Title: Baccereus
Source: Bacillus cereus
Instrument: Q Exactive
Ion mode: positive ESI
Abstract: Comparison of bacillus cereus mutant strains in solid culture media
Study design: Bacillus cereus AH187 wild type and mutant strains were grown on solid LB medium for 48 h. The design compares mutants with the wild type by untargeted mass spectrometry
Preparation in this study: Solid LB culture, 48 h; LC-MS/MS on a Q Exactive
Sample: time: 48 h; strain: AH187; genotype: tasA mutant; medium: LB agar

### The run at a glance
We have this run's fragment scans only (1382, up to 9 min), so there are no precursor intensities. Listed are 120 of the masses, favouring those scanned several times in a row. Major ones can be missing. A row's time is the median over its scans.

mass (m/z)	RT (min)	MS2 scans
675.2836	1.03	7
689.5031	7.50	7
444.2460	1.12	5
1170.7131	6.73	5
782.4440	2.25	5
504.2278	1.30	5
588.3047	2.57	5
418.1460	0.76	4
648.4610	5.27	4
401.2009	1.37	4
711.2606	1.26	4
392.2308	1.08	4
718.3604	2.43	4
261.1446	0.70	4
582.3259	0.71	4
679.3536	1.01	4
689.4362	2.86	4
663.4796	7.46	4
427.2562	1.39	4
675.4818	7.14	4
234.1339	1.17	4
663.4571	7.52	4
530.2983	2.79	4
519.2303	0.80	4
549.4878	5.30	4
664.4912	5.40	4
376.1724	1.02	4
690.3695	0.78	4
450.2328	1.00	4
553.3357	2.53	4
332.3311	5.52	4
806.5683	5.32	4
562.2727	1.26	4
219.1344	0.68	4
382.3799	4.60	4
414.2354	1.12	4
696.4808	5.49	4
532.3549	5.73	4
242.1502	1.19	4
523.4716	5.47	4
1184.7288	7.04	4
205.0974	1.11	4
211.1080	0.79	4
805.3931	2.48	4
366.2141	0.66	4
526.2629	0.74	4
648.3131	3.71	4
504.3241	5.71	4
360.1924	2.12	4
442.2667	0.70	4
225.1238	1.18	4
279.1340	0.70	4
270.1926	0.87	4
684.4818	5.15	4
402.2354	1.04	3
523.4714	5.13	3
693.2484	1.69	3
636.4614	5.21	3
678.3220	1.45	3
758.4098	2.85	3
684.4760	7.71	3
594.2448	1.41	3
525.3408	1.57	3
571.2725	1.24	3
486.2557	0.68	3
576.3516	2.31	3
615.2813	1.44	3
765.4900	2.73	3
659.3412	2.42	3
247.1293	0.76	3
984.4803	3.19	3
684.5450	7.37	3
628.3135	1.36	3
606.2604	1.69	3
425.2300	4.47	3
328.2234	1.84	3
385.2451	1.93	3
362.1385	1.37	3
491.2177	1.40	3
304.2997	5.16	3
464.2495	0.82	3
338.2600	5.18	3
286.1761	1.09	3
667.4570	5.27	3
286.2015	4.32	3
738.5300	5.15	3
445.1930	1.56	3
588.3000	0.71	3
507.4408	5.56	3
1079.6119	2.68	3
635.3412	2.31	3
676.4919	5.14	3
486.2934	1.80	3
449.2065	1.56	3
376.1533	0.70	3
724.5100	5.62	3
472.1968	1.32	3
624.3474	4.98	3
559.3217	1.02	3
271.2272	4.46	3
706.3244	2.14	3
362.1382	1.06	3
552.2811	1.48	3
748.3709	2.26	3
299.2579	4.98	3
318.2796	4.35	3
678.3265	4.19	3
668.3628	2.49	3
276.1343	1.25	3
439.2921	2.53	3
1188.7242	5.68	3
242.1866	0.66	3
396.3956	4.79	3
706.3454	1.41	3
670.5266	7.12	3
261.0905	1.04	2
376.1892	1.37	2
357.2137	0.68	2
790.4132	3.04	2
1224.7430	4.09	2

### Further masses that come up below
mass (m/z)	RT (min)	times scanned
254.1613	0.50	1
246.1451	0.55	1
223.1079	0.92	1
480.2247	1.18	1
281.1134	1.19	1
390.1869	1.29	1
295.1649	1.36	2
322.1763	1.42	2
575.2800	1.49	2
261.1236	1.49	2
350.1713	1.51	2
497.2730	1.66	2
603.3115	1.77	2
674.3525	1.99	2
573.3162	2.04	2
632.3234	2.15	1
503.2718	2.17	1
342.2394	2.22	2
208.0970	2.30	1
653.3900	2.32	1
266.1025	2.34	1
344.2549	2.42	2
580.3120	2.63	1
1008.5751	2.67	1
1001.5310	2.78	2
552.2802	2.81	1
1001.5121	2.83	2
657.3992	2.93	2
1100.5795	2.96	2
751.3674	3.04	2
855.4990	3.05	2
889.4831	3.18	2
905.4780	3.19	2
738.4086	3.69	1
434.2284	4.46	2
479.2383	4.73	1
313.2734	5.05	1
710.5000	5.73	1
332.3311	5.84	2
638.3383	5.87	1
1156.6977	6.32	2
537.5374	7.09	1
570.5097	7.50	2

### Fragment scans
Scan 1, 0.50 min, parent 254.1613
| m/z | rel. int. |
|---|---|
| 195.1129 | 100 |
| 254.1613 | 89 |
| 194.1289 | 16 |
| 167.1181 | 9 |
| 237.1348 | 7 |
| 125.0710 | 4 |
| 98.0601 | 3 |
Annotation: Tentatively Verpacamide A, NC(N)=NCCCC1NC(=O)C2CCCN2C1=O or a related isomer (C11H19N5O2, [M+H]+). (p = 0.60). Likely class: Carboxylic acids and derivatives.
Assigned peaks:
- m/z 254.1613 C11H20N5O2+ (precursor)
- m/z 237.1348 C11H17N4O2+ (loss of NH3)
- m/z 195.1129 C10H15N2O2+ (loss of CH5N3)
- m/z 194.1289 C10H16N3O+ (loss of CH4N2O)
- m/z 167.1181 C9H15N2O+ (loss of C2H5N3O)
- m/z 125.0710 C6H9N2O+ (loss of C5H11N3O)

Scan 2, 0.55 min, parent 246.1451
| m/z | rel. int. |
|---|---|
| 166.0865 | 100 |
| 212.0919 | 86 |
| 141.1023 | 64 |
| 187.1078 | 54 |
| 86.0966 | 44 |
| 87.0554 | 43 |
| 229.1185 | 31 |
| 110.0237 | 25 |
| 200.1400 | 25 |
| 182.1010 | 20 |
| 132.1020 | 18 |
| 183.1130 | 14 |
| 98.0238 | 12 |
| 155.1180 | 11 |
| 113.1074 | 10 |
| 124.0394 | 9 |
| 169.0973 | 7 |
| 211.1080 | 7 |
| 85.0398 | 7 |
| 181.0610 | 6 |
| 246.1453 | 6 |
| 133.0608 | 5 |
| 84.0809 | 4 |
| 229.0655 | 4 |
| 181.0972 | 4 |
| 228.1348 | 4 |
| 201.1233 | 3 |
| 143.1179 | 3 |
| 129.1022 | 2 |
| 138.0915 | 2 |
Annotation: Tentatively Asn-Leu, CC(C)CC(NC(=O)C(N)CC(N)=O)C(=O)O or a related isomer (C10H19N3O4, [M+H]+). (p = 0.52). Likely class: Carboxylic acids and derivatives.
Candidates for C10H19N3O4 [M+H]+, with the chance of each:
- Asn-Leu, CC(C)CC(NC(=O)C(N)CC(N)=O)C(=O)O (40%)
- Asparaginyl-Isoleucine, CCC(C)C(NC(=O)C(N)CC(N)=O)C(=O)O (5%)
- other (55%)
Assigned peaks:
- m/z 246.1453 C10H20N3O4+ (precursor)
- m/z 229.1185 C10H17N2O4+ (loss of NH3)
- m/z 211.1080 C10H15N2O3+ (loss of H2O + NH3)
- m/z 200.1400 C9H18N3O2+ (loss of CH2O2)
- m/z 187.1078 C8H15N2O3+ (loss of C2H5NO)
- m/z 183.1130 C9H15N2O2+ (loss of CH5NO2)
- m/z 169.0973 C8H13N2O2+ (loss of C2H7NO2)
- m/z 166.0865 C9H12NO2+
- m/z 155.1180 C8H15N2O+ (loss of C2H5NO3)
- m/z 141.1023 C7H13N2O+ (loss of C3H7NO3)
- m/z 133.0608 C4H9N2O3+ (loss of C6H11NO)
- m/z 132.1020 C6H14NO2+ (loss of C4H6N2O2)
- m/z 124.0394 C6H6NO2+
- m/z 113.1074 C6H13N2+ (loss of C4H7NO4)
- m/z 110.0237 C5H4NO2+
- m/z 98.0238 C4H4NO2+ (loss of C6H16N2O2)
- m/z 87.0554 C3H7N2O+ (loss of C7H13NO3)
- m/z 86.0966 C5H12N+ (loss of C5H8N2O4)
- m/z 85.0398 C3H5N2O+ (loss of C7H15NO3)
- m/z 84.0809 C5H10N+ (loss of C5H10N2O4)

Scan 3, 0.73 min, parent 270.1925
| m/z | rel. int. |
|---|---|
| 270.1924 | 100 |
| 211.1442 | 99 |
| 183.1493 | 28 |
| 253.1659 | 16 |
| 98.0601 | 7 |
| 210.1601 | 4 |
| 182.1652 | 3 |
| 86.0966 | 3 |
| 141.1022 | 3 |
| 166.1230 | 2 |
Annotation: Tentatively cyclo(L-Leu-Arg), CC(C)CC1NC(=O)C(CCCNC(=N)N)NC1=O or a related isomer (C12H23N5O2, [M+H]+). (p = 0.51). Likely class: Carboxylic acids and derivatives.
Candidates for C12H23N5O2 [M+H]+, with the chance of each:
- cyclo(L-Leu-Arg), CC(C)CC1NC(=O)C(CCCNC(=N)N)NC1=O (36%)
- CCC(C)C1NC(=O)C(CCCNC(=N)N)NC1=O (in silico) (8%)
- other (56%)
Assigned peaks:
- m/z 270.1924 C12H24N5O2+ (precursor)
- m/z 253.1659 C12H21N4O2+ (loss of NH3)
- m/z 211.1442 C11H19N2O2+ (loss of CH5N3)
- m/z 183.1493 C10H19N2O+ (loss of C2H5N3O)
- m/z 98.0601 C5H8NO+ (loss of C7H16N4O)

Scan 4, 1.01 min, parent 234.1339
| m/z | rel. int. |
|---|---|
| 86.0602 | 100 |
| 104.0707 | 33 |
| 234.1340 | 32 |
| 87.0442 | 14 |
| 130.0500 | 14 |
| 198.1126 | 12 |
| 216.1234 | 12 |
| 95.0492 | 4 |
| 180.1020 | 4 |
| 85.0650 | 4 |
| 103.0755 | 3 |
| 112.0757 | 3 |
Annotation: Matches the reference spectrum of Hopantenic acid. Formula C10H19NO5, ion [M+H]+, structure CC(C)(CO)C(O)C(=O)NCCCC(=O)O.
Assigned peaks:
- m/z 234.1340 C10H20NO5+ (precursor)
- m/z 216.1234 C10H18NO4+ (loss of H2O)
- m/z 198.1126 C10H16NO3+ (loss of 2 H2O)
- m/z 180.1020 C10H14NO2+ (loss of 3 H2O)
- m/z 130.0500 C5H8NO3+ (*C(=O)NCCCC(=O)O)
- m/z 112.0757 C6H10NO+ (loss of C4H10O4)
- m/z 104.0707 C4H10NO2+ (*NCCCC(=O)O)
- m/z 103.0755 C5H11O2+ (*C(O)C(C)(C)CO)
- m/z 95.0492 C6H7O+
- m/z 87.0442 C4H7O2+ (*CCCC(=O)O)
- m/z 86.0602 C4H8NO+ (loss of C6H12O4)
- m/z 85.0650 C5H9O+ (loss of C5H11NO4)

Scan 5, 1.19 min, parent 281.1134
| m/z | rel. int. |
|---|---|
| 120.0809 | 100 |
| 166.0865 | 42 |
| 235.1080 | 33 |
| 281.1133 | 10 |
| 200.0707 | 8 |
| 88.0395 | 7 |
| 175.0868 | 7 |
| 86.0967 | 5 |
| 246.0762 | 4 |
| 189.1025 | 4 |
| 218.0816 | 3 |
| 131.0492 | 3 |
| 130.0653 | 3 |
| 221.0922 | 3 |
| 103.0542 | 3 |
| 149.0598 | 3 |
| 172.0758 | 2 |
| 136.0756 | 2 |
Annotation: Neutral formula C13H16N2O5 ([M+H]+); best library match Asp-Phe, SMILES NC(CC(=O)O)C(O)=NC(Cc1ccccc1)C(=O)O. Compound class: Organic acids and derivatives > Carboxylic acids and derivatives.
Assigned peaks:
- m/z 281.1133 C13H17N2O5+ (precursor)
- m/z 246.0762 C13H12NO4+ (loss of H2O + NH3)
- m/z 235.1080 C12H15N2O3+ (loss of CH2O2)
- m/z 221.0922 C11H13N2O3+ (*C(N)C(O)=NC(Cc1ccccc1)C(=O)O)
- m/z 200.0707 C12H10NO2+
- m/z 175.0868 C10H11N2O+ (loss of C3H6O4)
- m/z 172.0758 C11H10NO+ (loss of C2H7NO4)
- m/z 166.0865 C9H12NO2+ (loss of C4H5NO3)
- m/z 149.0598 C9H9O2+ (*C(Cc1ccccc1)C(=O)O)
- m/z 131.0492 C9H7O+ (loss of C4H10N2O4)
- m/z 130.0653 C9H8N+ (loss of C4H9NO5)
- m/z 120.0809 C8H10N+ phenylalanine immonium
- m/z 103.0542 C8H7+ (loss of C5H10N2O5)
- m/z 88.0395 C3H6NO2+ (loss of C10H11NO3)

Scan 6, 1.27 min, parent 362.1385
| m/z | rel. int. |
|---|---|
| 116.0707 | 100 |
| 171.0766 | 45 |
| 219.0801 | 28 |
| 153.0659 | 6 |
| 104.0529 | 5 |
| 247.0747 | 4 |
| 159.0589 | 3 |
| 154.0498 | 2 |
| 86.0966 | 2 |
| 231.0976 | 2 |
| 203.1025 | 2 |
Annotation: Tentatively Asp-Met-Pro, CSCCC(NC(=O)C(N)CC(=O)O)C(=O)N1CCCC1C(=O)O or a related isomer (C14H23N3O6S, [M+H]+). (p = 0.53). Likely class: Carboxylic acids and derivatives.
Candidates for C14H23N3O6S [M+H]+, with the chance of each:
- Asp-Met-Pro, CSCCC(NC(=O)C(N)CC(=O)O)C(=O)N1CCCC1C(=O)O (41%)
- Met-Asp-Pro, CSCCC(N)C(=O)NC(CC(=O)O)C(=O)N1CCCC1C(=O)O (4%)
- other (55%)
Assigned peaks:
- m/z 247.0747 C9H15N2O4S+ (loss of C5H9NO2)
- m/z 219.0801 C8H15N2O3S+ (loss of C6H9NO3)
- m/z 171.0766 C7H11N2O3+ (loss of C7H13NO3S)
- m/z 153.0659 C7H9N2O2+
- m/z 116.0707 C5H10NO2+
- m/z 104.0529 C4H10NS+

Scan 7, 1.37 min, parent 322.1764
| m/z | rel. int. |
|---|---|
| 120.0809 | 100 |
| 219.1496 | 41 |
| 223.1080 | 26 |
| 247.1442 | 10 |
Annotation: [M+H]+ of C16H23N3O4; probably Val-Phe-Gly, CC(C)C(N)C(=O)NC(Cc1ccccc1)C(=O)NCC(=O)O or a near isomer. (p = 0.78).
Assigned peaks:
- m/z 247.1442 C14H19N2O2+ (loss of C2H5NO2)
- m/z 223.1080 C11H15N2O3+ (loss of C5H9NO)
- m/z 219.1496 C13H19N2O+ (loss of C3H5NO3)
- m/z 120.0809 C8H10N+

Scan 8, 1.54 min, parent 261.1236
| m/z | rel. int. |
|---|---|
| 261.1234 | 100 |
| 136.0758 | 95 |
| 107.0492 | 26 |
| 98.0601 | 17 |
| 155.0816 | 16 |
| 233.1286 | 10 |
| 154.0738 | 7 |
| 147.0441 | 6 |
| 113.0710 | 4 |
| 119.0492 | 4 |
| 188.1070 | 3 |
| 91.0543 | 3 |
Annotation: [M+H]+, C14H16N2O3, c1cc(O)ccc1CC1N=C(O)C2CCCN2C1=O, cyclo(tyrosyl-prolyl) [level 2].
Assigned peaks:
- m/z 261.1234 C14H17N2O3+ (precursor)
- m/z 233.1286 C13H17N2O2+ (loss of CO)
- m/z 188.1070 C12H14NO+ (loss of C2H3NO2)
- m/z 155.0816 C7H11N2O2+ (*C1N=C(O)C2CCCN2C1=O)
- m/z 147.0441 C9H7O2+ (loss of C5H10N2O)
- m/z 136.0758 C8H10NO+ tyrosine immonium
- m/z 119.0492 C8H7O+ (loss of C6H10N2O2)
- m/z 113.0710 C5H9N2O+ (loss of C9H8O2)
- m/z 107.0492 C7H7O+ hydroxybenzyl
- m/z 98.0601 C5H8NO+ (loss of C9H9NO2)

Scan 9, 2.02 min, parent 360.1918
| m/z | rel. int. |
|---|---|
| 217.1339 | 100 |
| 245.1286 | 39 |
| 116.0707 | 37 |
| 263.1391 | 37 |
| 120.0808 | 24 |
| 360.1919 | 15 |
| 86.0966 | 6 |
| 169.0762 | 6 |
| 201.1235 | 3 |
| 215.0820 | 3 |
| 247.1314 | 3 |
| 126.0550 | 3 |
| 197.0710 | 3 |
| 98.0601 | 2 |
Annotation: [M+H]+ of C19H25N3O4; probably Pro-Phe-Pro, O=C(NC(Cc1ccccc1)C(=O)N1CCCC1C(=O)O)C1CCCN1 or a near isomer. (p = 0.74). Likely class: Polypeptides.
Assigned peaks:
- m/z 360.1919 C19H26N3O4+ (precursor)
- m/z 263.1391 C14H19N2O3+ (loss of C5H7NO)
- m/z 245.1286 C14H17N2O2+ (loss of C5H9NO2)
- m/z 217.1339 C13H17N2O+ (loss of C6H9NO3)
- m/z 169.0762 C11H9N2+ (loss of C8H17NO4)
- m/z 120.0808 C8H10N+
- m/z 116.0707 C5H10NO2+
- m/z 86.0966 C5H12N+

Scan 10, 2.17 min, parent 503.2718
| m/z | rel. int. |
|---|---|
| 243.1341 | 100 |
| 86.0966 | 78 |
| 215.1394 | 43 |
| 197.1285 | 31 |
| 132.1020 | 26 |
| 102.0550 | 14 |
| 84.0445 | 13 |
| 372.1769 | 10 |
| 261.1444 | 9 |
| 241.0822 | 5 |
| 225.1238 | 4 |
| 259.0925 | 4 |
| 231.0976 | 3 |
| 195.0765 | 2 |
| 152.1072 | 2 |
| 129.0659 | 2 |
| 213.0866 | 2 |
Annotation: Tentatively CC(C)CC(N)C(=O)NC(CCC(=O)O)C(=O)NC(CCC(=O)O)C(=O)NC(CC(C)C)C(=O)O or a related isomer (C22H38N4O9, [M+H]+). (p = 0.52).
Candidates for C22H38N4O9 [M+H]+, with the chance of each:
- CC(C)CC(N)C(=O)NC(CCC(=O)O)C(=O)NC(CCC(=O)O)C(=O)NC(CC(C)C)C(=O)O (34%)
- other (66%)
Assigned peaks:
- m/z 372.1769 C16H26N3O7+ (loss of C6H13NO2)
- m/z 261.1444 C11H21N2O5+
- m/z 259.0925 C10H15N2O6+
- m/z 243.1341 C11H19N2O4+
- m/z 241.0822 C10H13N2O5+
- m/z 225.1238 C11H17N2O3+
- m/z 215.1394 C10H19N2O3+
- m/z 197.1285 C10H17N2O2+
- m/z 132.1020 C6H14NO2+
- m/z 102.0550 C4H8NO2+
- m/z 86.0966 C5H12N+
- m/z 84.0445 C4H6NO+

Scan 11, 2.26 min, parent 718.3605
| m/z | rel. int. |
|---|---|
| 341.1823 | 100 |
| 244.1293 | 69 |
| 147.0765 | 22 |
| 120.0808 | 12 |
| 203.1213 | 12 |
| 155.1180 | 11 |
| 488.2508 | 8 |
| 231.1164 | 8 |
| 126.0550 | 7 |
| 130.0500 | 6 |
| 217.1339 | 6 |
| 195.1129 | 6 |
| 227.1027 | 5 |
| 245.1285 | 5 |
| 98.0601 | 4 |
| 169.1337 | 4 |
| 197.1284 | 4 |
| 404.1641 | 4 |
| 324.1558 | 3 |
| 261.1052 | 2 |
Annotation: Tentatively CSCCC(NC(=O)C(N)C(C)C)C(=O)NC(Cc1ccccc1)C(=O)N1CCCC1C(=O)N1CCCC1C(=O)NC(CCC(N)=O)C(=O)O or a related isomer (C34H51N7O8S, [M+H]+). (p = 0.56).
Assigned peaks:
- m/z 341.1823 C15H25N4O5+
- m/z 245.1285 C14H17N2O2+
- m/z 244.1293 C10H18N3O4+
- m/z 227.1027 C10H15N2O4+
- m/z 217.1339 C13H17N2O+
- m/z 203.1213 C9H19N2OS+
- m/z 195.1129 C10H15N2O2+
- m/z 155.1180 C8H15N2O+
- m/z 147.0765 C5H11N2O3+
- m/z 130.0500 C5H8NO3+
- m/z 126.0550 C6H8NO2+
- m/z 120.0808 C8H10N+
- m/z 98.0601 C5H8NO+

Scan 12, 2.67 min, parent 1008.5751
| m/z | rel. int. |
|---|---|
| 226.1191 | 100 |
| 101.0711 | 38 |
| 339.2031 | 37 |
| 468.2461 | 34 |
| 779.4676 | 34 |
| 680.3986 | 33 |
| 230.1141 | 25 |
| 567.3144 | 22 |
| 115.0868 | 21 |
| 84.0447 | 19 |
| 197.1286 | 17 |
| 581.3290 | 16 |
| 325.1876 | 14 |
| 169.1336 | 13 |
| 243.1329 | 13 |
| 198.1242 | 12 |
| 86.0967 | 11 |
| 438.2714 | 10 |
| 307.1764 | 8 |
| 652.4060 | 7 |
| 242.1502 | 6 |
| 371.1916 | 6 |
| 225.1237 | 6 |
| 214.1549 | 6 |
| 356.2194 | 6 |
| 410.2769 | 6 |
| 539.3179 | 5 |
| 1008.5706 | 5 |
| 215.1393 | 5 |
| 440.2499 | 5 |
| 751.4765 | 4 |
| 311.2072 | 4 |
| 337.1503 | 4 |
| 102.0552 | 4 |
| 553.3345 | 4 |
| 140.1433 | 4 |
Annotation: Tentatively CCC(C)C(NC(=O)C(CCC(=O)O)NC(=O)C(CC(C)C)NC(=O)C(CCC(N)=O)NC(=O)C1CCCN1C(=O)C(N)C(C)C)C(=O)NC(C(=O)N1CCCC1C(=O)NC(CC(N)=O)C(=O)O)C(C)C or a related isomer (C46H77N11O14, [M+H]+). (p = 0.52).
Candidates for C46H77N11O14 [M+H]+, with the chance of each:
- CCC(C)C(NC(=O)C(CCC(=O)O)NC(=O)C(CC(C)C)NC(=O)C(CCC(N)=O)NC(=O)C1CCCN1C(=O)C(N)C(C)C)C(=O)NC(C(=O)N1CCCC1C(=O)NC(CC(N)=O)C(=O)O)C(C)C (24%)
- other (76%)
Assigned peaks:
- m/z 1008.5706 C46H78N11O14+ (precursor)
- m/z 243.1329 C9H17N5O3+•
- m/z 242.1502 C11H20N3O3+
- m/z 226.1191 C10H16N3O3+
- m/z 225.1237 C11H17N2O3+
- m/z 215.1393 C10H19N2O3+
- m/z 214.1549 C10H20N3O2+
- m/z 198.1242 C9H16N3O2+
- m/z 197.1286 C10H17N2O2+
- m/z 169.1336 C9H17N2O+
- m/z 115.0868 C5H11N2O+
- m/z 101.0711 C4H9N2O+
- m/z 86.0967 C5H12N+
- m/z 84.0447 C4H6NO+

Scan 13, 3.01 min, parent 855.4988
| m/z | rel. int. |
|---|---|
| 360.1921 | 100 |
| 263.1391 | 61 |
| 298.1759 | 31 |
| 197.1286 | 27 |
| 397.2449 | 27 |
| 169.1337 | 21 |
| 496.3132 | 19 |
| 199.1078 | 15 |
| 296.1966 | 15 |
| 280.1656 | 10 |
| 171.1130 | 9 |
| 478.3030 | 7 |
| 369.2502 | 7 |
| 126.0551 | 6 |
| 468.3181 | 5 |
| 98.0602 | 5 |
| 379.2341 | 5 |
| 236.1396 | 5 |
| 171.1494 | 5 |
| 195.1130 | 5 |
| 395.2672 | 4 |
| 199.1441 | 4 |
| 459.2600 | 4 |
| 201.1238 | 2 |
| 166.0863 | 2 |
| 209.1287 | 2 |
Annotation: Tentatively CC(C)C(NC(=O)C(NC(=O)C1CCCN1C(=O)C(N)C(C)O)C(C)C)C(=O)NC(C(=O)N1CCCC1C(=O)N1CCCC1C(=O)NC(Cc1ccccc1)C(=O)O)C(C)C or a related isomer (C43H66N8O10, [M+H]+). (p = 0.64). Likely class: Polypeptides.
Assigned peaks:
- m/z 298.1759 C14H24N3O4+
- m/z 296.1966 C15H26N3O3+
- m/z 280.1656 C14H22N3O3+
- m/z 263.1391 C14H19N2O3+
- m/z 236.1396 C12H18N3O2+
- m/z 199.1078 C9H15N2O3+
- m/z 197.1286 C10H17N2O2+
- m/z 195.1130 C10H15N2O2+
- m/z 171.1494 C9H19N2O+
- m/z 171.1130 C8H15N2O2+
- m/z 169.1337 C9H17N2O+
- m/z 126.0551 C6H8NO2+
- m/z 98.0602 C5H8NO+

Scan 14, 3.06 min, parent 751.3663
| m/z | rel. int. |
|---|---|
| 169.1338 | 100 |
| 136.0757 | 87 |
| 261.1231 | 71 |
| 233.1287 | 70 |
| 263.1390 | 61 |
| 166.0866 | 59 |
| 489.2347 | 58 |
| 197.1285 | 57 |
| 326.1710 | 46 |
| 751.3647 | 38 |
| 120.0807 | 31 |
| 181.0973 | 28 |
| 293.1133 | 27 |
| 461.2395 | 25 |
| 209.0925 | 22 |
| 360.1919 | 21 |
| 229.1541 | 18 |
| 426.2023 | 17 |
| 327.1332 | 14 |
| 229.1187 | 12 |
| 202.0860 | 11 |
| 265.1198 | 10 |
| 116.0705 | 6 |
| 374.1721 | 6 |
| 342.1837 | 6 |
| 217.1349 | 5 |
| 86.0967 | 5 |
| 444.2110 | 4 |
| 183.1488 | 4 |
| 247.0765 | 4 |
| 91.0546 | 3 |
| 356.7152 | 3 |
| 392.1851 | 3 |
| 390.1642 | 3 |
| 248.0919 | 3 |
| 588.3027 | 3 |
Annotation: [M+H]+ of C38H50N6O10; probably CC(C)C(NC(=O)C1CCCN1C(=O)C(N)Cc1ccc(O)cc1)C(=O)NC(CCC(=O)O)C(=O)N1CCCC1C(=O)NC(Cc1ccccc1)C(=O)O or a near isomer. (p = 0.78).
Assigned peaks:
- m/z 751.3647 C38H51N6O10+ (precursor)
- m/z 489.2347 C24H33N4O7+
- m/z 426.2023 C23H28N3O5+
- m/z 374.1721 C19H24N3O5+
- m/z 360.1919 C19H26N3O4+
- m/z 327.1332 C18H19N2O4+
- m/z 326.1710 C15H24N3O5+
- m/z 293.1133 C14H17N2O5+
- m/z 265.1198 C14H13N6+
- m/z 263.1390 C14H19N2O3+
- m/z 261.1231 C14H17N2O3+
- m/z 233.1287 C13H17N2O2+
- m/z 229.1541 C11H21N2O3+
- m/z 229.1187 C10H17N2O4+
- m/z 209.0925 C10H13N2O3+
- m/z 202.0860 C12H12NO2+
- m/z 197.1285 C10H17N2O2+
- m/z 183.1488 C10H19N2O+
- m/z 181.0973 C9H13N2O2+
- m/z 169.1338 C9H17N2O+
- m/z 166.0866 C9H12NO2+
- m/z 136.0757 C8H10NO+
- m/z 120.0807 C8H10N+
- m/z 116.0705 C5H10NO2+
- m/z 86.0967 C5H12N+

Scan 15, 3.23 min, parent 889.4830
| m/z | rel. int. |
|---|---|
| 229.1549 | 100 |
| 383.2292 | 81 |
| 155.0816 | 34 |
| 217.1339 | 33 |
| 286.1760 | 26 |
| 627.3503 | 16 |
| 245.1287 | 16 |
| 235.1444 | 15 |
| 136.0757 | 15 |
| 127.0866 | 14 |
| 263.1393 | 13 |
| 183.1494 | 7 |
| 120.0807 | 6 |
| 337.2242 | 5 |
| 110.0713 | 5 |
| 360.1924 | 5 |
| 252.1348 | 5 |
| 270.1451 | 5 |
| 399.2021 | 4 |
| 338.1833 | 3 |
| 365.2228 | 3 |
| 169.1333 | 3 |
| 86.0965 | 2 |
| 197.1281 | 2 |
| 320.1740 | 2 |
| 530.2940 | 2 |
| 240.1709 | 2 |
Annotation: Tentatively CCC(C)C(NC(=O)C1CCCN1C(=O)CNC(=O)C1CCCN1C(=O)C(Cc1ccccc1)NC(=O)C1CCCN1C(=O)C(Cc1ccc(O)cc1)NC(=O)C(N)C(C)C)C(=O)O or a related isomer (C46H64N8O10, [M+H]+). (p = 0.51). Likely class: Carboxylic acids and derivatives.
Candidates for C46H64N8O10 [M+H]+, with the chance of each:
- CCC(C)C(NC(=O)C1CCCN1C(=O)CNC(=O)C1CCCN1C(=O)C(Cc1ccccc1)NC(=O)C1CCCN1C(=O)C(Cc1ccc(O)cc1)NC(=O)C(N)C(C)C)C(=O)O (37%)
- CCC(C)C(NC(=O)C1CCCN1C(=O)CNC(=O)C1CCCN1C(=O)C(Cc1ccccc1)NC(=O)C1CCCN1C(=O)C(NC(=O)C(N)Cc1ccc(O)cc1)C(C)C)C(=O)O (in silico) (3%)
- other (60%)
Assigned peaks:
- m/z 627.3503 C32H47N6O7+
- m/z 337.2242 C17H29N4O3+
- m/z 286.1760 C13H24N3O4+
- m/z 270.1451 C12H20N3O4+
- m/z 263.1393 C14H19N2O3+
- m/z 252.1348 C12H18N3O3+
- m/z 245.1287 C14H17N2O2+
- m/z 235.1444 C13H19N2O2+
- m/z 229.1549 C11H21N2O3+
- m/z 217.1339 C13H17N2O+
- m/z 183.1494 C10H19N2O+
- m/z 155.0816 C7H11N2O2+
- m/z 136.0757 C8H10NO+
- m/z 127.0866 C6H11N2O+
- m/z 120.0807 C8H10N+
- m/z 110.0713 C5H8N3+

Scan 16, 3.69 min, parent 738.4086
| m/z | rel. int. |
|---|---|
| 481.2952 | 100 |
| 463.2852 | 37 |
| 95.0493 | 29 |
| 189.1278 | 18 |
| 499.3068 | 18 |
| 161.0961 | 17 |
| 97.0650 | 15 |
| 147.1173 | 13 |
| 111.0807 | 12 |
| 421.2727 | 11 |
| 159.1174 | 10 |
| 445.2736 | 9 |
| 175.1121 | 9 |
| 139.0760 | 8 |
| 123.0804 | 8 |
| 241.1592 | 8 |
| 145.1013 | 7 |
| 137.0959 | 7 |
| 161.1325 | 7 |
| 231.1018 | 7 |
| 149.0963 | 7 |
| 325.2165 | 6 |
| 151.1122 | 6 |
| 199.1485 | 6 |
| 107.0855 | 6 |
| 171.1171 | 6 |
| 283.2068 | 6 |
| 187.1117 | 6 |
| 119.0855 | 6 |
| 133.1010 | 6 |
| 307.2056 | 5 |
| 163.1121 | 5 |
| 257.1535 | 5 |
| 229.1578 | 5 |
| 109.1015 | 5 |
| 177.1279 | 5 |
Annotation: Tentative: Cucurbitacin B 2-O-beta-D-glucoside (C38H56O13, [M+NH4]+), C1(O)C(OC2CC3C(=CCC4C3(C)C(=O)CC3(C)C(C(C)(O)C(=O)C=CC(C)(C)OC(C)=O)C(O)CC43C)C(C)(C)C2=O)OC(CO)C(O)C1O, or a close isomer.
Assigned peaks:
- m/z 481.2952 C30H41O5+
- m/z 421.2727 C28H37O3+
- m/z 325.2165 C22H29O2+
- m/z 307.2056 C22H27O+
- m/z 257.1535 C17H21O2+
- m/z 241.1592 C17H21O+
- m/z 231.1018 C14H15O3+
- m/z 199.1485 C15H19+
- m/z 189.1278 C13H17O+
- m/z 187.1117 C13H15O+
- m/z 177.1279 C12H17O+
- m/z 175.1121 C12H15O+
- m/z 171.1171 C13H15+
- m/z 163.1121 C11H15O+
- m/z 161.1325 C12H17+
- m/z 161.0961 C11H13O+
- m/z 159.1174 C12H15+
- m/z 151.1122 C10H15O+
- m/z 149.0963 C10H13O+
- m/z 147.1173 C11H15+
- m/z 145.1013 C11H13+
- m/z 139.0760 C8H11O2+
- m/z 137.0959 C9H13O+
- m/z 133.1010 C10H13+
- m/z 123.0804 C8H11O+
- m/z 119.0855 C9H11+
- m/z 111.0807 C7H11O+
- m/z 109.1015 C8H13+
- m/z 107.0855 C8H11+
- m/z 97.0650 C6H9O+
- m/z 95.0493 C6H7O+

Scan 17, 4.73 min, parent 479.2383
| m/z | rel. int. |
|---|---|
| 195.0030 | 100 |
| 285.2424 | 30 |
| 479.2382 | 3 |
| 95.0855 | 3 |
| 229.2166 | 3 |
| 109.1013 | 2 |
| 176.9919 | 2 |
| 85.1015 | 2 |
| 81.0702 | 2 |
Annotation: A weak lead: LPG 14:0, C20H41O9P, [M+Na]+. (p = 0.59).
Assigned peaks:
- m/z 479.2382 C20H41NaO9P+ (precursor)
- m/z 285.2424 C17H33O3+ (loss of C3H8NaO6P)
- m/z 195.0030 C3H9NaO6P+

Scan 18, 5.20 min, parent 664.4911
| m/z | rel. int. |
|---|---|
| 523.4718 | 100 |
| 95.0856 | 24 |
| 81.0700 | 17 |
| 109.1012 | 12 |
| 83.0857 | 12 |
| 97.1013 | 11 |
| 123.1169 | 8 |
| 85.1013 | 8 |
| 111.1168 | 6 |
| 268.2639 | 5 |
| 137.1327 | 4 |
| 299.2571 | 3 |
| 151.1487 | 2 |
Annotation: Level 3: PE 30:0 | C35H70NO8P | [M+H]+.
Assigned peaks:
- m/z 523.4718 C33H63O4+ (loss of C2H8NO4P)
- m/z 268.2639 C17H34NO+
- m/z 137.1327 C10H17+
- m/z 123.1169 C9H15+
- m/z 111.1168 C8H15+
- m/z 109.1012 C8H13+
- m/z 97.1013 C7H13+
- m/z 95.0856 C7H11+
- m/z 85.1013 C6H13+
- m/z 83.0857 C6H11+
- m/z 81.0700 C6H9+

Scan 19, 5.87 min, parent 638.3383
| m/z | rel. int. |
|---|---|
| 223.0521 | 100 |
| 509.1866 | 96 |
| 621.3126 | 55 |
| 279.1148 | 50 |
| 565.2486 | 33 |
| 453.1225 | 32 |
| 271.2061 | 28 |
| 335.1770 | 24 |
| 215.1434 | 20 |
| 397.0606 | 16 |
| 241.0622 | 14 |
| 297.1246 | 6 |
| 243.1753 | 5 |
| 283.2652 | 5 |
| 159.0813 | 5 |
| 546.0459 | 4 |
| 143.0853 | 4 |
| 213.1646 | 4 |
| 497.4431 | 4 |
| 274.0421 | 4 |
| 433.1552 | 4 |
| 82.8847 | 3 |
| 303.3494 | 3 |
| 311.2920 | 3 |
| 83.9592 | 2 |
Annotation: Tentatively CC(C)(C)c1ccc(OP2OCC3(CO2)COP(=O)(Oc2ccc(C(C)(C)C)cc2C(C)(C)C)OC3)c(C(C)(C)C)c1 (C33H50O7P2, [M+NH4]+). (p = 0.53).
Candidates for C33H50O7P2 [M+NH4]+, with the chance of each:
- CC(C)(C)c1ccc(OP2OCC3(CO2)COP(=O)(Oc2ccc(C(C)(C)C)cc2C(C)(C)C)OC3)c(C(C)(C)C)c1 (53%)
- other (47%)
Assigned peaks:
- m/z 621.3126 C33H51O7P2+ (loss of NH3)
- m/z 565.2486 C29H43O7P2+ (loss of C4H11N)
- m/z 509.1866 C25H35O7P2+ (loss of C8H19N)
- m/z 453.1225 C21H27O7P2+ (loss of C12H27N)
- m/z 397.0606 C17H19O7P2+
- m/z 335.1770 C19H28O3P+
- m/z 297.1246 C15H22O4P+
- m/z 279.1148 C15H20O3P+
- m/z 271.2061 C19H27O+
- m/z 243.1753 C17H23O+
- m/z 241.0622 C11H14O4P+
- m/z 223.0521 C11H12O3P+
- m/z 215.1434 C15H19O+
- m/z 159.0813 C11H11O+
- m/z 143.0853 C11H11+

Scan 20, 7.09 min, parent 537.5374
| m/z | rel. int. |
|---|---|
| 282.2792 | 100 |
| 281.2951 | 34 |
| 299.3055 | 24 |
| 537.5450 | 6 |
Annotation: [M+H]+ of C34H68N2O2; probably N-[2-(hexadecanoylamino)ethyl]hexadecanamide, CCCCCCCCCCCCCCCC(=O)NCCNC(=O)CCCCCCCCCCCCCCC or a near isomer. (p = 0.73).
Assigned peaks:
- m/z 299.3055 C18H39N2O+
- m/z 282.2792 C18H36NO+
- m/z 281.2951 C18H37N2+

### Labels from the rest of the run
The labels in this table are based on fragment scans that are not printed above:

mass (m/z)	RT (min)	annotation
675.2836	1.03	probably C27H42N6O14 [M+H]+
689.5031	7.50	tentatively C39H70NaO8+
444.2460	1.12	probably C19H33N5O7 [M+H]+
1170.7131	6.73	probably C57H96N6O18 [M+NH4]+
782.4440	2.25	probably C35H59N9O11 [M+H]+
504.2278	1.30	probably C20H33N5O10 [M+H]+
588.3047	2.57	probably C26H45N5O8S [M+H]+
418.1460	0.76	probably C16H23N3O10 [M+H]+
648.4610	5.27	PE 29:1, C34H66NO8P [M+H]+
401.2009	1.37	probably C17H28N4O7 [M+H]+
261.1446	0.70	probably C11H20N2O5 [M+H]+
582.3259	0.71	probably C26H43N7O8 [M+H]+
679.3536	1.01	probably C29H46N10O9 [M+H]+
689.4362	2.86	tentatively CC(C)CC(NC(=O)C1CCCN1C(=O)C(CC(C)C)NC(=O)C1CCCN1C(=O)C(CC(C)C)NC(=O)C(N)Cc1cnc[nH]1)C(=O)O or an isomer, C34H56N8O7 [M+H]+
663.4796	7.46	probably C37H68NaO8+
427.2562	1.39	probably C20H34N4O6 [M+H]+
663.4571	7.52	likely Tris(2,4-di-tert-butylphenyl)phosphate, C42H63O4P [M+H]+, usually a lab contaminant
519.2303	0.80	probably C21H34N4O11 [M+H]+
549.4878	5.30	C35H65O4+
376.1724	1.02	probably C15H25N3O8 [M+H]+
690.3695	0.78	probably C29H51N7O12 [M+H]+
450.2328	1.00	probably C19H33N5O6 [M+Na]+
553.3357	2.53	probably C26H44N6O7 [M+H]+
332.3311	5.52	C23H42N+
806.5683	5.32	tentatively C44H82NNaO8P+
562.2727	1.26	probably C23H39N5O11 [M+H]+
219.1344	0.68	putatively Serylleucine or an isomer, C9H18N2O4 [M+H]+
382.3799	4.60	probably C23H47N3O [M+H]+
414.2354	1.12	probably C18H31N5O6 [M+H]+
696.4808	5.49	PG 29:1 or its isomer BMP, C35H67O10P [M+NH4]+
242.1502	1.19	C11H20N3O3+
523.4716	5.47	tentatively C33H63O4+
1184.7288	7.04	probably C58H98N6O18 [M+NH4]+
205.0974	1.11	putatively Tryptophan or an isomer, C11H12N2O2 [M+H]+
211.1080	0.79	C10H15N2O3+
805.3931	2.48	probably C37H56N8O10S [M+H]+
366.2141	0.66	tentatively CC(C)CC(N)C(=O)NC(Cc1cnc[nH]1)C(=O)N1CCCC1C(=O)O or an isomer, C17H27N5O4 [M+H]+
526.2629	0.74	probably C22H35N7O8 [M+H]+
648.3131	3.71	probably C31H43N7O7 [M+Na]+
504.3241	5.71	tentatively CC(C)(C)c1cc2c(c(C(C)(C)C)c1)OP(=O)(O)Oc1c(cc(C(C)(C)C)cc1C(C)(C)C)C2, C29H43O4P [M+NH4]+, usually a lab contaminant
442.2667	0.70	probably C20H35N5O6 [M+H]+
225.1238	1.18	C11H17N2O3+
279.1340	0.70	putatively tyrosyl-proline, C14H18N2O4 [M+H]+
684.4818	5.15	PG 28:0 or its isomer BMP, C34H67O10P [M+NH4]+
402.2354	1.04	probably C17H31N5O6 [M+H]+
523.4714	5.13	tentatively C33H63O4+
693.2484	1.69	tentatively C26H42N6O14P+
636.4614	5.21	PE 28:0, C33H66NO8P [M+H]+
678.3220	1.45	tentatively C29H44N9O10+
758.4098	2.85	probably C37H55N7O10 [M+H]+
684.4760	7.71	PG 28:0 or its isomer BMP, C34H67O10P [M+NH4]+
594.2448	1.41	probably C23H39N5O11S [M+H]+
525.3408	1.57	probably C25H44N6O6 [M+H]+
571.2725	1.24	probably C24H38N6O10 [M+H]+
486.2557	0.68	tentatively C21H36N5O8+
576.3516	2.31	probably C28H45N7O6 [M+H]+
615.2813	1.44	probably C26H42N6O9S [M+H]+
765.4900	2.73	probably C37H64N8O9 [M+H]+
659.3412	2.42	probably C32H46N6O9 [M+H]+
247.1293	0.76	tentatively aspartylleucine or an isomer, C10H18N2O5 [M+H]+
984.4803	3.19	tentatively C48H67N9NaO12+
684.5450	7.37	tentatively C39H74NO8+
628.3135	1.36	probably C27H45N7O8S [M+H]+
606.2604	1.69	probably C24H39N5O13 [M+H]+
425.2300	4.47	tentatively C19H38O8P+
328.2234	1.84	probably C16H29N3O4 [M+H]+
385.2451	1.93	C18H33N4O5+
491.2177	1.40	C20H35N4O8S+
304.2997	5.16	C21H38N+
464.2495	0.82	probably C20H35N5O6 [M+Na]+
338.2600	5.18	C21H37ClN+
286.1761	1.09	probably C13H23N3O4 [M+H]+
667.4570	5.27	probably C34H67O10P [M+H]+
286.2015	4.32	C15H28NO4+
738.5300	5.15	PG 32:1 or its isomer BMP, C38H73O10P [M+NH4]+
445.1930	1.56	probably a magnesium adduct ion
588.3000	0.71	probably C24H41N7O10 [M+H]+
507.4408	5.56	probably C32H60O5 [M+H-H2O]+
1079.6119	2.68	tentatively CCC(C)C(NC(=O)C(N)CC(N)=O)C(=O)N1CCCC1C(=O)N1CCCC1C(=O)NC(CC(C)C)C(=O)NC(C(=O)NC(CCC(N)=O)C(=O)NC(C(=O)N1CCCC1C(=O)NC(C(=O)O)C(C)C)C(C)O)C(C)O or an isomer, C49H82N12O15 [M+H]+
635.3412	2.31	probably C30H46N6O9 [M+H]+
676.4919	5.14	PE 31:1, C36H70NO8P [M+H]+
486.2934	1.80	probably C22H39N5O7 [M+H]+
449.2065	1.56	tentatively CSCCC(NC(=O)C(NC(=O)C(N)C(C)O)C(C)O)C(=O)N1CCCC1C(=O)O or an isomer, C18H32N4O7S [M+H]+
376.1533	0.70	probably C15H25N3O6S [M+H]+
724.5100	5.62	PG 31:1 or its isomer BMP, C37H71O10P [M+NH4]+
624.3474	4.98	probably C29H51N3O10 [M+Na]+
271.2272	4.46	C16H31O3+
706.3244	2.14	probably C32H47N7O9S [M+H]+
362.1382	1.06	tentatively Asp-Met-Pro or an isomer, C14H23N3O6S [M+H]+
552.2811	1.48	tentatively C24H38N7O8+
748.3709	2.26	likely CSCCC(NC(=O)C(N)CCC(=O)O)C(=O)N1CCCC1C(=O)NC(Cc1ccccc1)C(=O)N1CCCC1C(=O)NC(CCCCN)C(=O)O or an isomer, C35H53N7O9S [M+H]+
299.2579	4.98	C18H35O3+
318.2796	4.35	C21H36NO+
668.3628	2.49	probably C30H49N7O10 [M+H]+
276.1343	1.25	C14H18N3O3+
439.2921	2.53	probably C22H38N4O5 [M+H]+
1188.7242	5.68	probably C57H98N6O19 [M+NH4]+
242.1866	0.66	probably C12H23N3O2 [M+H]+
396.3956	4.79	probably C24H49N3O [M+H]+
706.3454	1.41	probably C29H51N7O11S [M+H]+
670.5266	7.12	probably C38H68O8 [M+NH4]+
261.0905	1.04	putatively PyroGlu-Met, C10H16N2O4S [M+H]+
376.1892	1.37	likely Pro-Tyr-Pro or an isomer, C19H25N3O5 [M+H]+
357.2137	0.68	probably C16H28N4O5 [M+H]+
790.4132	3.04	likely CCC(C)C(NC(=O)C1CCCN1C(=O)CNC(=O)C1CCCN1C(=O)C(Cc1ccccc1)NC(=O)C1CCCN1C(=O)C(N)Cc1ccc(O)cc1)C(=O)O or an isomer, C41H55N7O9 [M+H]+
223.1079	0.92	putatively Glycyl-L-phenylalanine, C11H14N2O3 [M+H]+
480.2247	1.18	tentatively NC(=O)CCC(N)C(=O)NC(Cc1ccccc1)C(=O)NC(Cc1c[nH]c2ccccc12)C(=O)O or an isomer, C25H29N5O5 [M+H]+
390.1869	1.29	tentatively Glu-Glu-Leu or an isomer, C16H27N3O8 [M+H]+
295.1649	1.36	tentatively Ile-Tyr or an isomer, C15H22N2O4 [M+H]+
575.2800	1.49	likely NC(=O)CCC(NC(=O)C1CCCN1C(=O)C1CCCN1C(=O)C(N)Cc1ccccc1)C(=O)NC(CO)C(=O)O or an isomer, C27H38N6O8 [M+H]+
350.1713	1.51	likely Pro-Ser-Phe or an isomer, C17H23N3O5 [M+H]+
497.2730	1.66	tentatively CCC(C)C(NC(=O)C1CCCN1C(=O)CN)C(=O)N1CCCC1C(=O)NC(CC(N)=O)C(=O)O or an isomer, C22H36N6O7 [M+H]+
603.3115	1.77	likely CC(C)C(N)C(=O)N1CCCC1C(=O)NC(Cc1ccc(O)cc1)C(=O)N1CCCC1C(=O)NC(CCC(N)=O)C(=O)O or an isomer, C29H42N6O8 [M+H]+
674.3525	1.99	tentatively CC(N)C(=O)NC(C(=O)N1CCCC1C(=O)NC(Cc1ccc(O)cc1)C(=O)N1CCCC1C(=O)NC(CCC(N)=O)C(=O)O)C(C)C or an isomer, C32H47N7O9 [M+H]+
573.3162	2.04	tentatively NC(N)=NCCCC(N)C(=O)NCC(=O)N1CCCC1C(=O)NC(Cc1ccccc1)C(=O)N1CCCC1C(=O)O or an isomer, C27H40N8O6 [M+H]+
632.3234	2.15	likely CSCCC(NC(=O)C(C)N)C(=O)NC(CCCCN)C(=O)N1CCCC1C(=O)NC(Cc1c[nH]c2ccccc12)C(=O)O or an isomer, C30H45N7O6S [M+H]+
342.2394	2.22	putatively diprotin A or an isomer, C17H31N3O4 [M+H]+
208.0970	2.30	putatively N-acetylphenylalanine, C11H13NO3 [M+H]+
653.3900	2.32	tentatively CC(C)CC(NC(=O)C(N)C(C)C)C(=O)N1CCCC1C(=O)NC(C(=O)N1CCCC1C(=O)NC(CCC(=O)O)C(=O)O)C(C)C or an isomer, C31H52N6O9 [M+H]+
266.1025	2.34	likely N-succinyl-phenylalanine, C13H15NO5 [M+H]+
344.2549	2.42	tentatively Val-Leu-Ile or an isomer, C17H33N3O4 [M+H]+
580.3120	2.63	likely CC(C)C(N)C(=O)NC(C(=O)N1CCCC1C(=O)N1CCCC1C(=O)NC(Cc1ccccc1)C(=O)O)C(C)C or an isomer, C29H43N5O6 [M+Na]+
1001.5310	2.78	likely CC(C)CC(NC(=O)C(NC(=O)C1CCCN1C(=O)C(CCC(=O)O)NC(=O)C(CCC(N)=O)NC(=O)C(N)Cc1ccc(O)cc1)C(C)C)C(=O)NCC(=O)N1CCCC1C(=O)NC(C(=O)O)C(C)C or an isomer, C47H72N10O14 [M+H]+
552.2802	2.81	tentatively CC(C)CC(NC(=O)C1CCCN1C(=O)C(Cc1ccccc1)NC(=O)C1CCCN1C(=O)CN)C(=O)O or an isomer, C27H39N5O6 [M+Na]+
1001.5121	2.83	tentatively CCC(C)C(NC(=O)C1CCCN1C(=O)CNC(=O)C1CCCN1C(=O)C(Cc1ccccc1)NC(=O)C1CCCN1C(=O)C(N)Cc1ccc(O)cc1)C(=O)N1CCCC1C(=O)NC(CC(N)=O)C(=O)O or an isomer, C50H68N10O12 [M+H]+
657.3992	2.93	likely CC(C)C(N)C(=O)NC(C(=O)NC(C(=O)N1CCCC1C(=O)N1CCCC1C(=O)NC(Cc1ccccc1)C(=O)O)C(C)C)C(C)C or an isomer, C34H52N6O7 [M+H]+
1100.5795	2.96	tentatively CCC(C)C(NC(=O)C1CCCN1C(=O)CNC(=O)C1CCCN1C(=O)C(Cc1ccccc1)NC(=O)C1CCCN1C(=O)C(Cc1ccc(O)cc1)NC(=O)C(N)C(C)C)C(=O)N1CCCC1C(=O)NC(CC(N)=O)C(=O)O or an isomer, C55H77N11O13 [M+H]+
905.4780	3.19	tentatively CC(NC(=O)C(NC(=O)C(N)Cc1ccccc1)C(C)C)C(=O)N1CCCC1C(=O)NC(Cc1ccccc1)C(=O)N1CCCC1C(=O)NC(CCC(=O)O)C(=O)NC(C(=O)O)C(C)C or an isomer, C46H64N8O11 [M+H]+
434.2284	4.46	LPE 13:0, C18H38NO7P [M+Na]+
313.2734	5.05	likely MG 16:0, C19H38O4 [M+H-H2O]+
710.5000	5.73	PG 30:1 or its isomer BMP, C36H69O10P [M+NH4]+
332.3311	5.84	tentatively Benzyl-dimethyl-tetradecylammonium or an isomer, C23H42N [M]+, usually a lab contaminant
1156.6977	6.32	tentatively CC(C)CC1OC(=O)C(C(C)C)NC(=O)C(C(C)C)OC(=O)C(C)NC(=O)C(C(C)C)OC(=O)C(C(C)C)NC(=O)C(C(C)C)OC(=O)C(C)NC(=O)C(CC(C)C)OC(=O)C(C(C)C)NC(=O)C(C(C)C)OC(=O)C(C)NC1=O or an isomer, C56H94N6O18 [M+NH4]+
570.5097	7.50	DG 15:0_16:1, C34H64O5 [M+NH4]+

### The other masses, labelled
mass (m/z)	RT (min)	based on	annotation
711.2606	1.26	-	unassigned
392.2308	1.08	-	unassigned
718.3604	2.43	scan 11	tentatively CSCCC(NC(=O)C(N)C(C)C)C(=O)NC(Cc1ccccc1)C(=O)N1CCCC1C(=O)N1CCCC1C(=O)NC(CCC(N)=O)C(=O)O or an isomer, C34H51N7O8S [M+H]+
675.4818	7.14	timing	probably [M+Na]+ of the molecule that gives 670.5266 (C38H68O8)
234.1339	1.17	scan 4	putatively Hopantenic acid, C10H19NO5 [M+H]+
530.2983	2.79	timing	probably [M+H]+ of the molecule that gives 552.2802 (C27H39N5O6)
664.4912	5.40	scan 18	PE 30:0, C35H70NO8P [M+H]+
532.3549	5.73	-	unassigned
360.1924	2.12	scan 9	likely Pro-Phe-Pro or an isomer, C19H25N3O4 [M+H]+
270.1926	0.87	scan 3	tentatively cyclo(L-Leu-Arg) or an isomer, C12H23N5O2 [M+H]+
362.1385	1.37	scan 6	tentatively Asp-Met-Pro or an isomer, C14H23N3O6S [M+H]+
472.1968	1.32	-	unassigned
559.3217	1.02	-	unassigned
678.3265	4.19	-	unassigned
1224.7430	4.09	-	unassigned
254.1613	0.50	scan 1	tentatively Verpacamide A or an isomer, C11H19N5O2 [M+H]+
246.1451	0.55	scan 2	tentatively Asn-Leu or an isomer, C10H19N3O4 [M+H]+
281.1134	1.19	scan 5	putatively Asp-Phe, C13H16N2O5 [M+H]+
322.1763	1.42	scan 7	likely Val-Phe-Gly or an isomer, C16H23N3O4 [M+H]+
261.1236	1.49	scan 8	putatively cyclo(tyrosyl-prolyl), C14H16N2O3 [M+H]+
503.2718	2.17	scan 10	tentatively CC(C)CC(N)C(=O)NC(CCC(=O)O)C(=O)NC(CCC(=O)O)C(=O)NC(CC(C)C)C(=O)O or an isomer, C22H38N4O9 [M+H]+
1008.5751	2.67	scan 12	tentatively CCC(C)C(NC(=O)C(CCC(=O)O)NC(=O)C(CC(C)C)NC(=O)C(CCC(N)=O)NC(=O)C1CCCN1C(=O)C(N)C(C)C)C(=O)NC(C(=O)N1CCCC1C(=O)NC(CC(N)=O)C(=O)O)C(C)C or an isomer, C46H77N11O14 [M+H]+
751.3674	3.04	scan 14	likely CC(C)C(NC(=O)C1CCCN1C(=O)C(N)Cc1ccc(O)cc1)C(=O)NC(CCC(=O)O)C(=O)N1CCCC1C(=O)NC(Cc1ccccc1)C(=O)O or an isomer, C38H50N6O10 [M+H]+
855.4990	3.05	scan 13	tentatively CC(C)C(NC(=O)C(NC(=O)C1CCCN1C(=O)C(N)C(C)O)C(C)C)C(=O)NC(C(=O)N1CCCC1C(=O)N1CCCC1C(=O)NC(Cc1ccccc1)C(=O)O)C(C)C or an isomer, C43H66N8O10 [M+H]+
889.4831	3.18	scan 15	tentatively CCC(C)C(NC(=O)C1CCCN1C(=O)CNC(=O)C1CCCN1C(=O)C(Cc1ccccc1)NC(=O)C1CCCN1C(=O)C(Cc1ccc(O)cc1)NC(=O)C(N)C(C)C)C(=O)O or an isomer, C46H64N8O10 [M+H]+
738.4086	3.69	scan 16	tentatively Cucurbitacin B 2-O-beta-D-glucoside or an isomer, C38H56O13 [M+NH4]+
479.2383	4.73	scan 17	tentatively LPG 14:0, C20H41O9P [M+Na]+
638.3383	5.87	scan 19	tentatively CC(C)(C)c1ccc(OP2OCC3(CO2)COP(=O)(Oc2ccc(C(C)(C)C)cc2C(C)(C)C)OC3)c(C(C)(C)C)c1, C33H50O7P2 [M+NH4]+, usually a lab contaminant
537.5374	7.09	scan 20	likely N-[2-(hexadecanoylamino)ethyl]hexadecanamide or an isomer, C34H68N2O2 [M+H]+, usually a lab contaminant

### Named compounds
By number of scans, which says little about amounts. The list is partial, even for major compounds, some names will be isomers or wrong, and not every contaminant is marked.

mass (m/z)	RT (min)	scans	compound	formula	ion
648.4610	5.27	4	PE 29:1	C34H66NO8P	[M+H]+
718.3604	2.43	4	tentatively CSCCC(NC(=O)C(N)C(C)C)C(=O)NC(Cc1ccccc1)C(=O)N1CCCC1C(=O)N1CCCC1C(=O)NC(CCC(N)=O)C(=O)O or an isomer	C34H51N7O8S	[M+H]+
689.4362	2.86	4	tentatively CC(C)CC(NC(=O)C1CCCN1C(=O)C(CC(C)C)NC(=O)C1CCCN1C(=O)C(CC(C)C)NC(=O)C(N)Cc1cnc[nH]1)C(=O)O or an isomer	C34H56N8O7	[M+H]+
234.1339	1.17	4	putatively Hopantenic acid	C10H19NO5	[M+H]+
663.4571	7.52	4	likely Tris(2,4-di-tert-butylphenyl)phosphate, usually a lab contaminant	C42H63O4P	[M+H]+
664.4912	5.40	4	PE 30:0	C35H70NO8P	[M+H]+
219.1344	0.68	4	putatively Serylleucine or an isomer	C9H18N2O4	[M+H]+
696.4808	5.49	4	PG 29:1 or its isomer BMP	C35H67O10P	[M+NH4]+
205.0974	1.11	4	putatively Tryptophan or an isomer	C11H12N2O2	[M+H]+
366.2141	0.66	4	tentatively CC(C)CC(N)C(=O)NC(Cc1cnc[nH]1)C(=O)N1CCCC1C(=O)O or an isomer	C17H27N5O4	[M+H]+
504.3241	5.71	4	tentatively CC(C)(C)c1cc2c(c(C(C)(C)C)c1)OP(=O)(O)Oc1c(cc(C(C)(C)C)cc1C(C)(C)C)C2, usually a lab contaminant	C29H43O4P	[M+NH4]+
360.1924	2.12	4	likely Pro-Phe-Pro or an isomer	C19H25N3O4	[M+H]+
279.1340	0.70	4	putatively tyrosyl-proline	C14H18N2O4	[M+H]+
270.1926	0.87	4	tentatively cyclo(L-Leu-Arg) or an isomer	C12H23N5O2	[M+H]+
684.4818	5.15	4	PG 28:0 or its isomer BMP	C34H67O10P	[M+NH4]+
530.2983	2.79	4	tentatively CC(C)CC(NC(=O)C1CCCN1C(=O)C(Cc1ccccc1)NC(=O)C1CCCN1C(=O)CN)C(=O)O or an isomer	C27H39N5O6	probably [M+H]+
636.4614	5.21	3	PE 28:0	C33H66NO8P	[M+H]+
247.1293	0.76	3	tentatively aspartylleucine or an isomer	C10H18N2O5	[M+H]+
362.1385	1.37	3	tentatively Asp-Met-Pro or an isomer	C14H23N3O6S	[M+H]+
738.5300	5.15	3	PG 32:1 or its isomer BMP	C38H73O10P	[M+NH4]+
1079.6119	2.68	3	tentatively CCC(C)C(NC(=O)C(N)CC(N)=O)C(=O)N1CCCC1C(=O)N1CCCC1C(=O)NC(CC(C)C)C(=O)NC(C(=O)NC(CCC(N)=O)C(=O)NC(C(=O)N1CCCC1C(=O)NC(C(=O)O)C(C)C)C(C)O)C(C)O or an isomer	C49H82N12O15	[M+H]+
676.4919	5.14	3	PE 31:1	C36H70NO8P	[M+H]+
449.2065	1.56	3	tentatively CSCCC(NC(=O)C(NC(=O)C(N)C(C)O)C(C)O)C(=O)N1CCCC1C(=O)O or an isomer	C18H32N4O7S	[M+H]+
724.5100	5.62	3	PG 31:1 or its isomer BMP	C37H71O10P	[M+NH4]+
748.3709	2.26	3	likely CSCCC(NC(=O)C(N)CCC(=O)O)C(=O)N1CCCC1C(=O)NC(Cc1ccccc1)C(=O)N1CCCC1C(=O)NC(CCCCN)C(=O)O or an isomer	C35H53N7O9S	[M+H]+
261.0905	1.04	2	putatively PyroGlu-Met	C10H16N2O4S	[M+H]+
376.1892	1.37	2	likely Pro-Tyr-Pro or an isomer	C19H25N3O5	[M+H]+
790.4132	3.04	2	likely CCC(C)C(NC(=O)C1CCCN1C(=O)CNC(=O)C1CCCN1C(=O)C(Cc1ccccc1)NC(=O)C1CCCN1C(=O)C(N)Cc1ccc(O)cc1)C(=O)O or an isomer	C41H55N7O9	[M+H]+
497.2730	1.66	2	tentatively CCC(C)C(NC(=O)C1CCCN1C(=O)CN)C(=O)N1CCCC1C(=O)NC(CC(N)=O)C(=O)O or an isomer	C22H36N6O7	[M+H]+
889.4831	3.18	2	tentatively CCC(C)C(NC(=O)C1CCCN1C(=O)CNC(=O)C1CCCN1C(=O)C(Cc1ccccc1)NC(=O)C1CCCN1C(=O)C(Cc1ccc(O)cc1)NC(=O)C(N)C(C)C)C(=O)O or an isomer	C46H64N8O10	[M+H]+
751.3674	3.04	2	likely CC(C)C(NC(=O)C1CCCN1C(=O)C(N)Cc1ccc(O)cc1)C(=O)NC(CCC(=O)O)C(=O)N1CCCC1C(=O)NC(Cc1ccccc1)C(=O)O or an isomer	C38H50N6O10	[M+H]+
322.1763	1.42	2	likely Val-Phe-Gly or an isomer	C16H23N3O4	[M+H]+
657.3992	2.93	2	likely CC(C)C(N)C(=O)NC(C(=O)NC(C(=O)N1CCCC1C(=O)N1CCCC1C(=O)NC(Cc1ccccc1)C(=O)O)C(C)C)C(C)C or an isomer	C34H52N6O7	[M+H]+
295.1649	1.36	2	tentatively Ile-Tyr or an isomer	C15H22N2O4	[M+H]+
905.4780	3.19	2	tentatively CC(NC(=O)C(NC(=O)C(N)Cc1ccccc1)C(C)C)C(=O)N1CCCC1C(=O)NC(Cc1ccccc1)C(=O)N1CCCC1C(=O)NC(CCC(=O)O)C(=O)NC(C(=O)O)C(C)C or an isomer	C46H64N8O11	[M+H]+
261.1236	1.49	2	putatively cyclo(tyrosyl-prolyl)	C14H16N2O3	[M+H]+
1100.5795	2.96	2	tentatively CCC(C)C(NC(=O)C1CCCN1C(=O)CNC(=O)C1CCCN1C(=O)C(Cc1ccccc1)NC(=O)C1CCCN1C(=O)C(Cc1ccc(O)cc1)NC(=O)C(N)C(C)C)C(=O)N1CCCC1C(=O)NC(CC(N)=O)C(=O)O or an isomer	C55H77N11O13	[M+H]+
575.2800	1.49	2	likely NC(=O)CCC(NC(=O)C1CCCN1C(=O)C1CCCN1C(=O)C(N)Cc1ccccc1)C(=O)NC(CO)C(=O)O or an isomer	C27H38N6O8	[M+H]+
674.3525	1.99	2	tentatively CC(N)C(=O)NC(C(=O)N1CCCC1C(=O)NC(Cc1ccc(O)cc1)C(=O)N1CCCC1C(=O)NC(CCC(N)=O)C(=O)O)C(C)C or an isomer	C32H47N7O9	[M+H]+
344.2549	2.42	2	tentatively Val-Leu-Ile or an isomer	C17H33N3O4	[M+H]+
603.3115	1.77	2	likely CC(C)C(N)C(=O)N1CCCC1C(=O)NC(Cc1ccc(O)cc1)C(=O)N1CCCC1C(=O)NC(CCC(N)=O)C(=O)O or an isomer	C29H42N6O8	[M+H]+
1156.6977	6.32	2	tentatively CC(C)CC1OC(=O)C(C(C)C)NC(=O)C(C(C)C)OC(=O)C(C)NC(=O)C(C(C)C)OC(=O)C(C(C)C)NC(=O)C(C(C)C)OC(=O)C(C)NC(=O)C(CC(C)C)OC(=O)C(C(C)C)NC(=O)C(C(C)C)OC(=O)C(C)NC1=O or an isomer	C56H94N6O18	[M+NH4]+
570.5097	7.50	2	DG 15:0_16:1	C34H64O5	[M+NH4]+
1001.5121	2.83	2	tentatively CCC(C)C(NC(=O)C1CCCN1C(=O)CNC(=O)C1CCCN1C(=O)C(Cc1ccccc1)NC(=O)C1CCCN1C(=O)C(N)Cc1ccc(O)cc1)C(=O)N1CCCC1C(=O)NC(CC(N)=O)C(=O)O or an isomer	C50H68N10O12	[M+H]+
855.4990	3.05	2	tentatively CC(C)C(NC(=O)C(NC(=O)C1CCCN1C(=O)C(N)C(C)O)C(C)C)C(=O)NC(C(=O)N1CCCC1C(=O)N1CCCC1C(=O)NC(Cc1ccccc1)C(=O)O)C(C)C or an isomer	C43H66N8O10	[M+H]+
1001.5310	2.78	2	likely CC(C)CC(NC(=O)C(NC(=O)C1CCCN1C(=O)C(CCC(=O)O)NC(=O)C(CCC(N)=O)NC(=O)C(N)Cc1ccc(O)cc1)C(C)C)C(=O)NCC(=O)N1CCCC1C(=O)NC(C(=O)O)C(C)C or an isomer	C47H72N10O14	[M+H]+
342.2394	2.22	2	putatively diprotin A or an isomer	C17H31N3O4	[M+H]+
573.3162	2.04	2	tentatively NC(N)=NCCCC(N)C(=O)NCC(=O)N1CCCC1C(=O)NC(Cc1ccccc1)C(=O)N1CCCC1C(=O)O or an isomer	C27H40N8O6	[M+H]+
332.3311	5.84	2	tentatively Benzyl-dimethyl-tetradecylammonium or an isomer, usually a lab contaminant	C23H42N	[M]+
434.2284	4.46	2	LPE 13:0	C18H38NO7P	[M+Na]+
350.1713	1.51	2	likely Pro-Ser-Phe or an isomer	C17H23N3O5	[M+H]+
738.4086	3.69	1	tentatively Cucurbitacin B 2-O-beta-D-glucoside or an isomer	C38H56O13	[M+NH4]+
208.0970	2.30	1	putatively N-acetylphenylalanine	C11H13NO3	[M+H]+
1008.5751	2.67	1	tentatively CCC(C)C(NC(=O)C(CCC(=O)O)NC(=O)C(CC(C)C)NC(=O)C(CCC(N)=O)NC(=O)C1CCCN1C(=O)C(N)C(C)C)C(=O)NC(C(=O)N1CCCC1C(=O)NC(CC(N)=O)C(=O)O)C(C)C or an isomer	C46H77N11O14	[M+H]+
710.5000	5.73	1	PG 30:1 or its isomer BMP	C36H69O10P	[M+NH4]+
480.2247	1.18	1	tentatively NC(=O)CCC(N)C(=O)NC(Cc1ccccc1)C(=O)NC(Cc1c[nH]c2ccccc12)C(=O)O or an isomer	C25H29N5O5	[M+H]+
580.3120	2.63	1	likely CC(C)C(N)C(=O)NC(C(=O)N1CCCC1C(=O)N1CCCC1C(=O)NC(Cc1ccccc1)C(=O)O)C(C)C or an isomer	C29H43N5O6	[M+Na]+
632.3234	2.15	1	likely CSCCC(NC(=O)C(C)N)C(=O)NC(CCCCN)C(=O)N1CCCC1C(=O)NC(Cc1c[nH]c2ccccc12)C(=O)O or an isomer	C30H45N7O6S	[M+H]+
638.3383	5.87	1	tentatively CC(C)(C)c1ccc(OP2OCC3(CO2)COP(=O)(Oc2ccc(C(C)(C)C)cc2C(C)(C)C)OC3)c(C(C)(C)C)c1, usually a lab contaminant	C33H50O7P2	[M+NH4]+
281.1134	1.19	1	putatively Asp-Phe	C13H16N2O5	[M+H]+
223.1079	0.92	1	putatively Glycyl-L-phenylalanine	C11H14N2O3	[M+H]+
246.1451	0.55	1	tentatively Asn-Leu or an isomer	C10H19N3O4	[M+H]+
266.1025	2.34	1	likely N-succinyl-phenylalanine	C13H15NO5	[M+H]+
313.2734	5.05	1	likely MG 16:0	C19H38O4	[M+H-H2O]+
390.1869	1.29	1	tentatively Glu-Glu-Leu or an isomer	C16H27N3O8	[M+H]+
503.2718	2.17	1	tentatively CC(C)CC(N)C(=O)NC(CCC(=O)O)C(=O)NC(CCC(=O)O)C(=O)NC(CC(C)C)C(=O)O or an isomer	C22H38N4O9	[M+H]+
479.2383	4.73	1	tentatively LPG 14:0	C20H41O9P	[M+Na]+
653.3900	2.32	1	tentatively CC(C)CC(NC(=O)C(N)C(C)C)C(=O)N1CCCC1C(=O)NC(C(=O)N1CCCC1C(=O)NC(CCC(=O)O)C(=O)O)C(C)C or an isomer	C31H52N6O9	[M+H]+
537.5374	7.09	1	likely N-[2-(hexadecanoylamino)ethyl]hexadecanamide or an isomer, usually a lab contaminant	C34H68N2O2	[M+H]+
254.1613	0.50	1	tentatively Verpacamide A or an isomer	C11H19N5O2	[M+H]+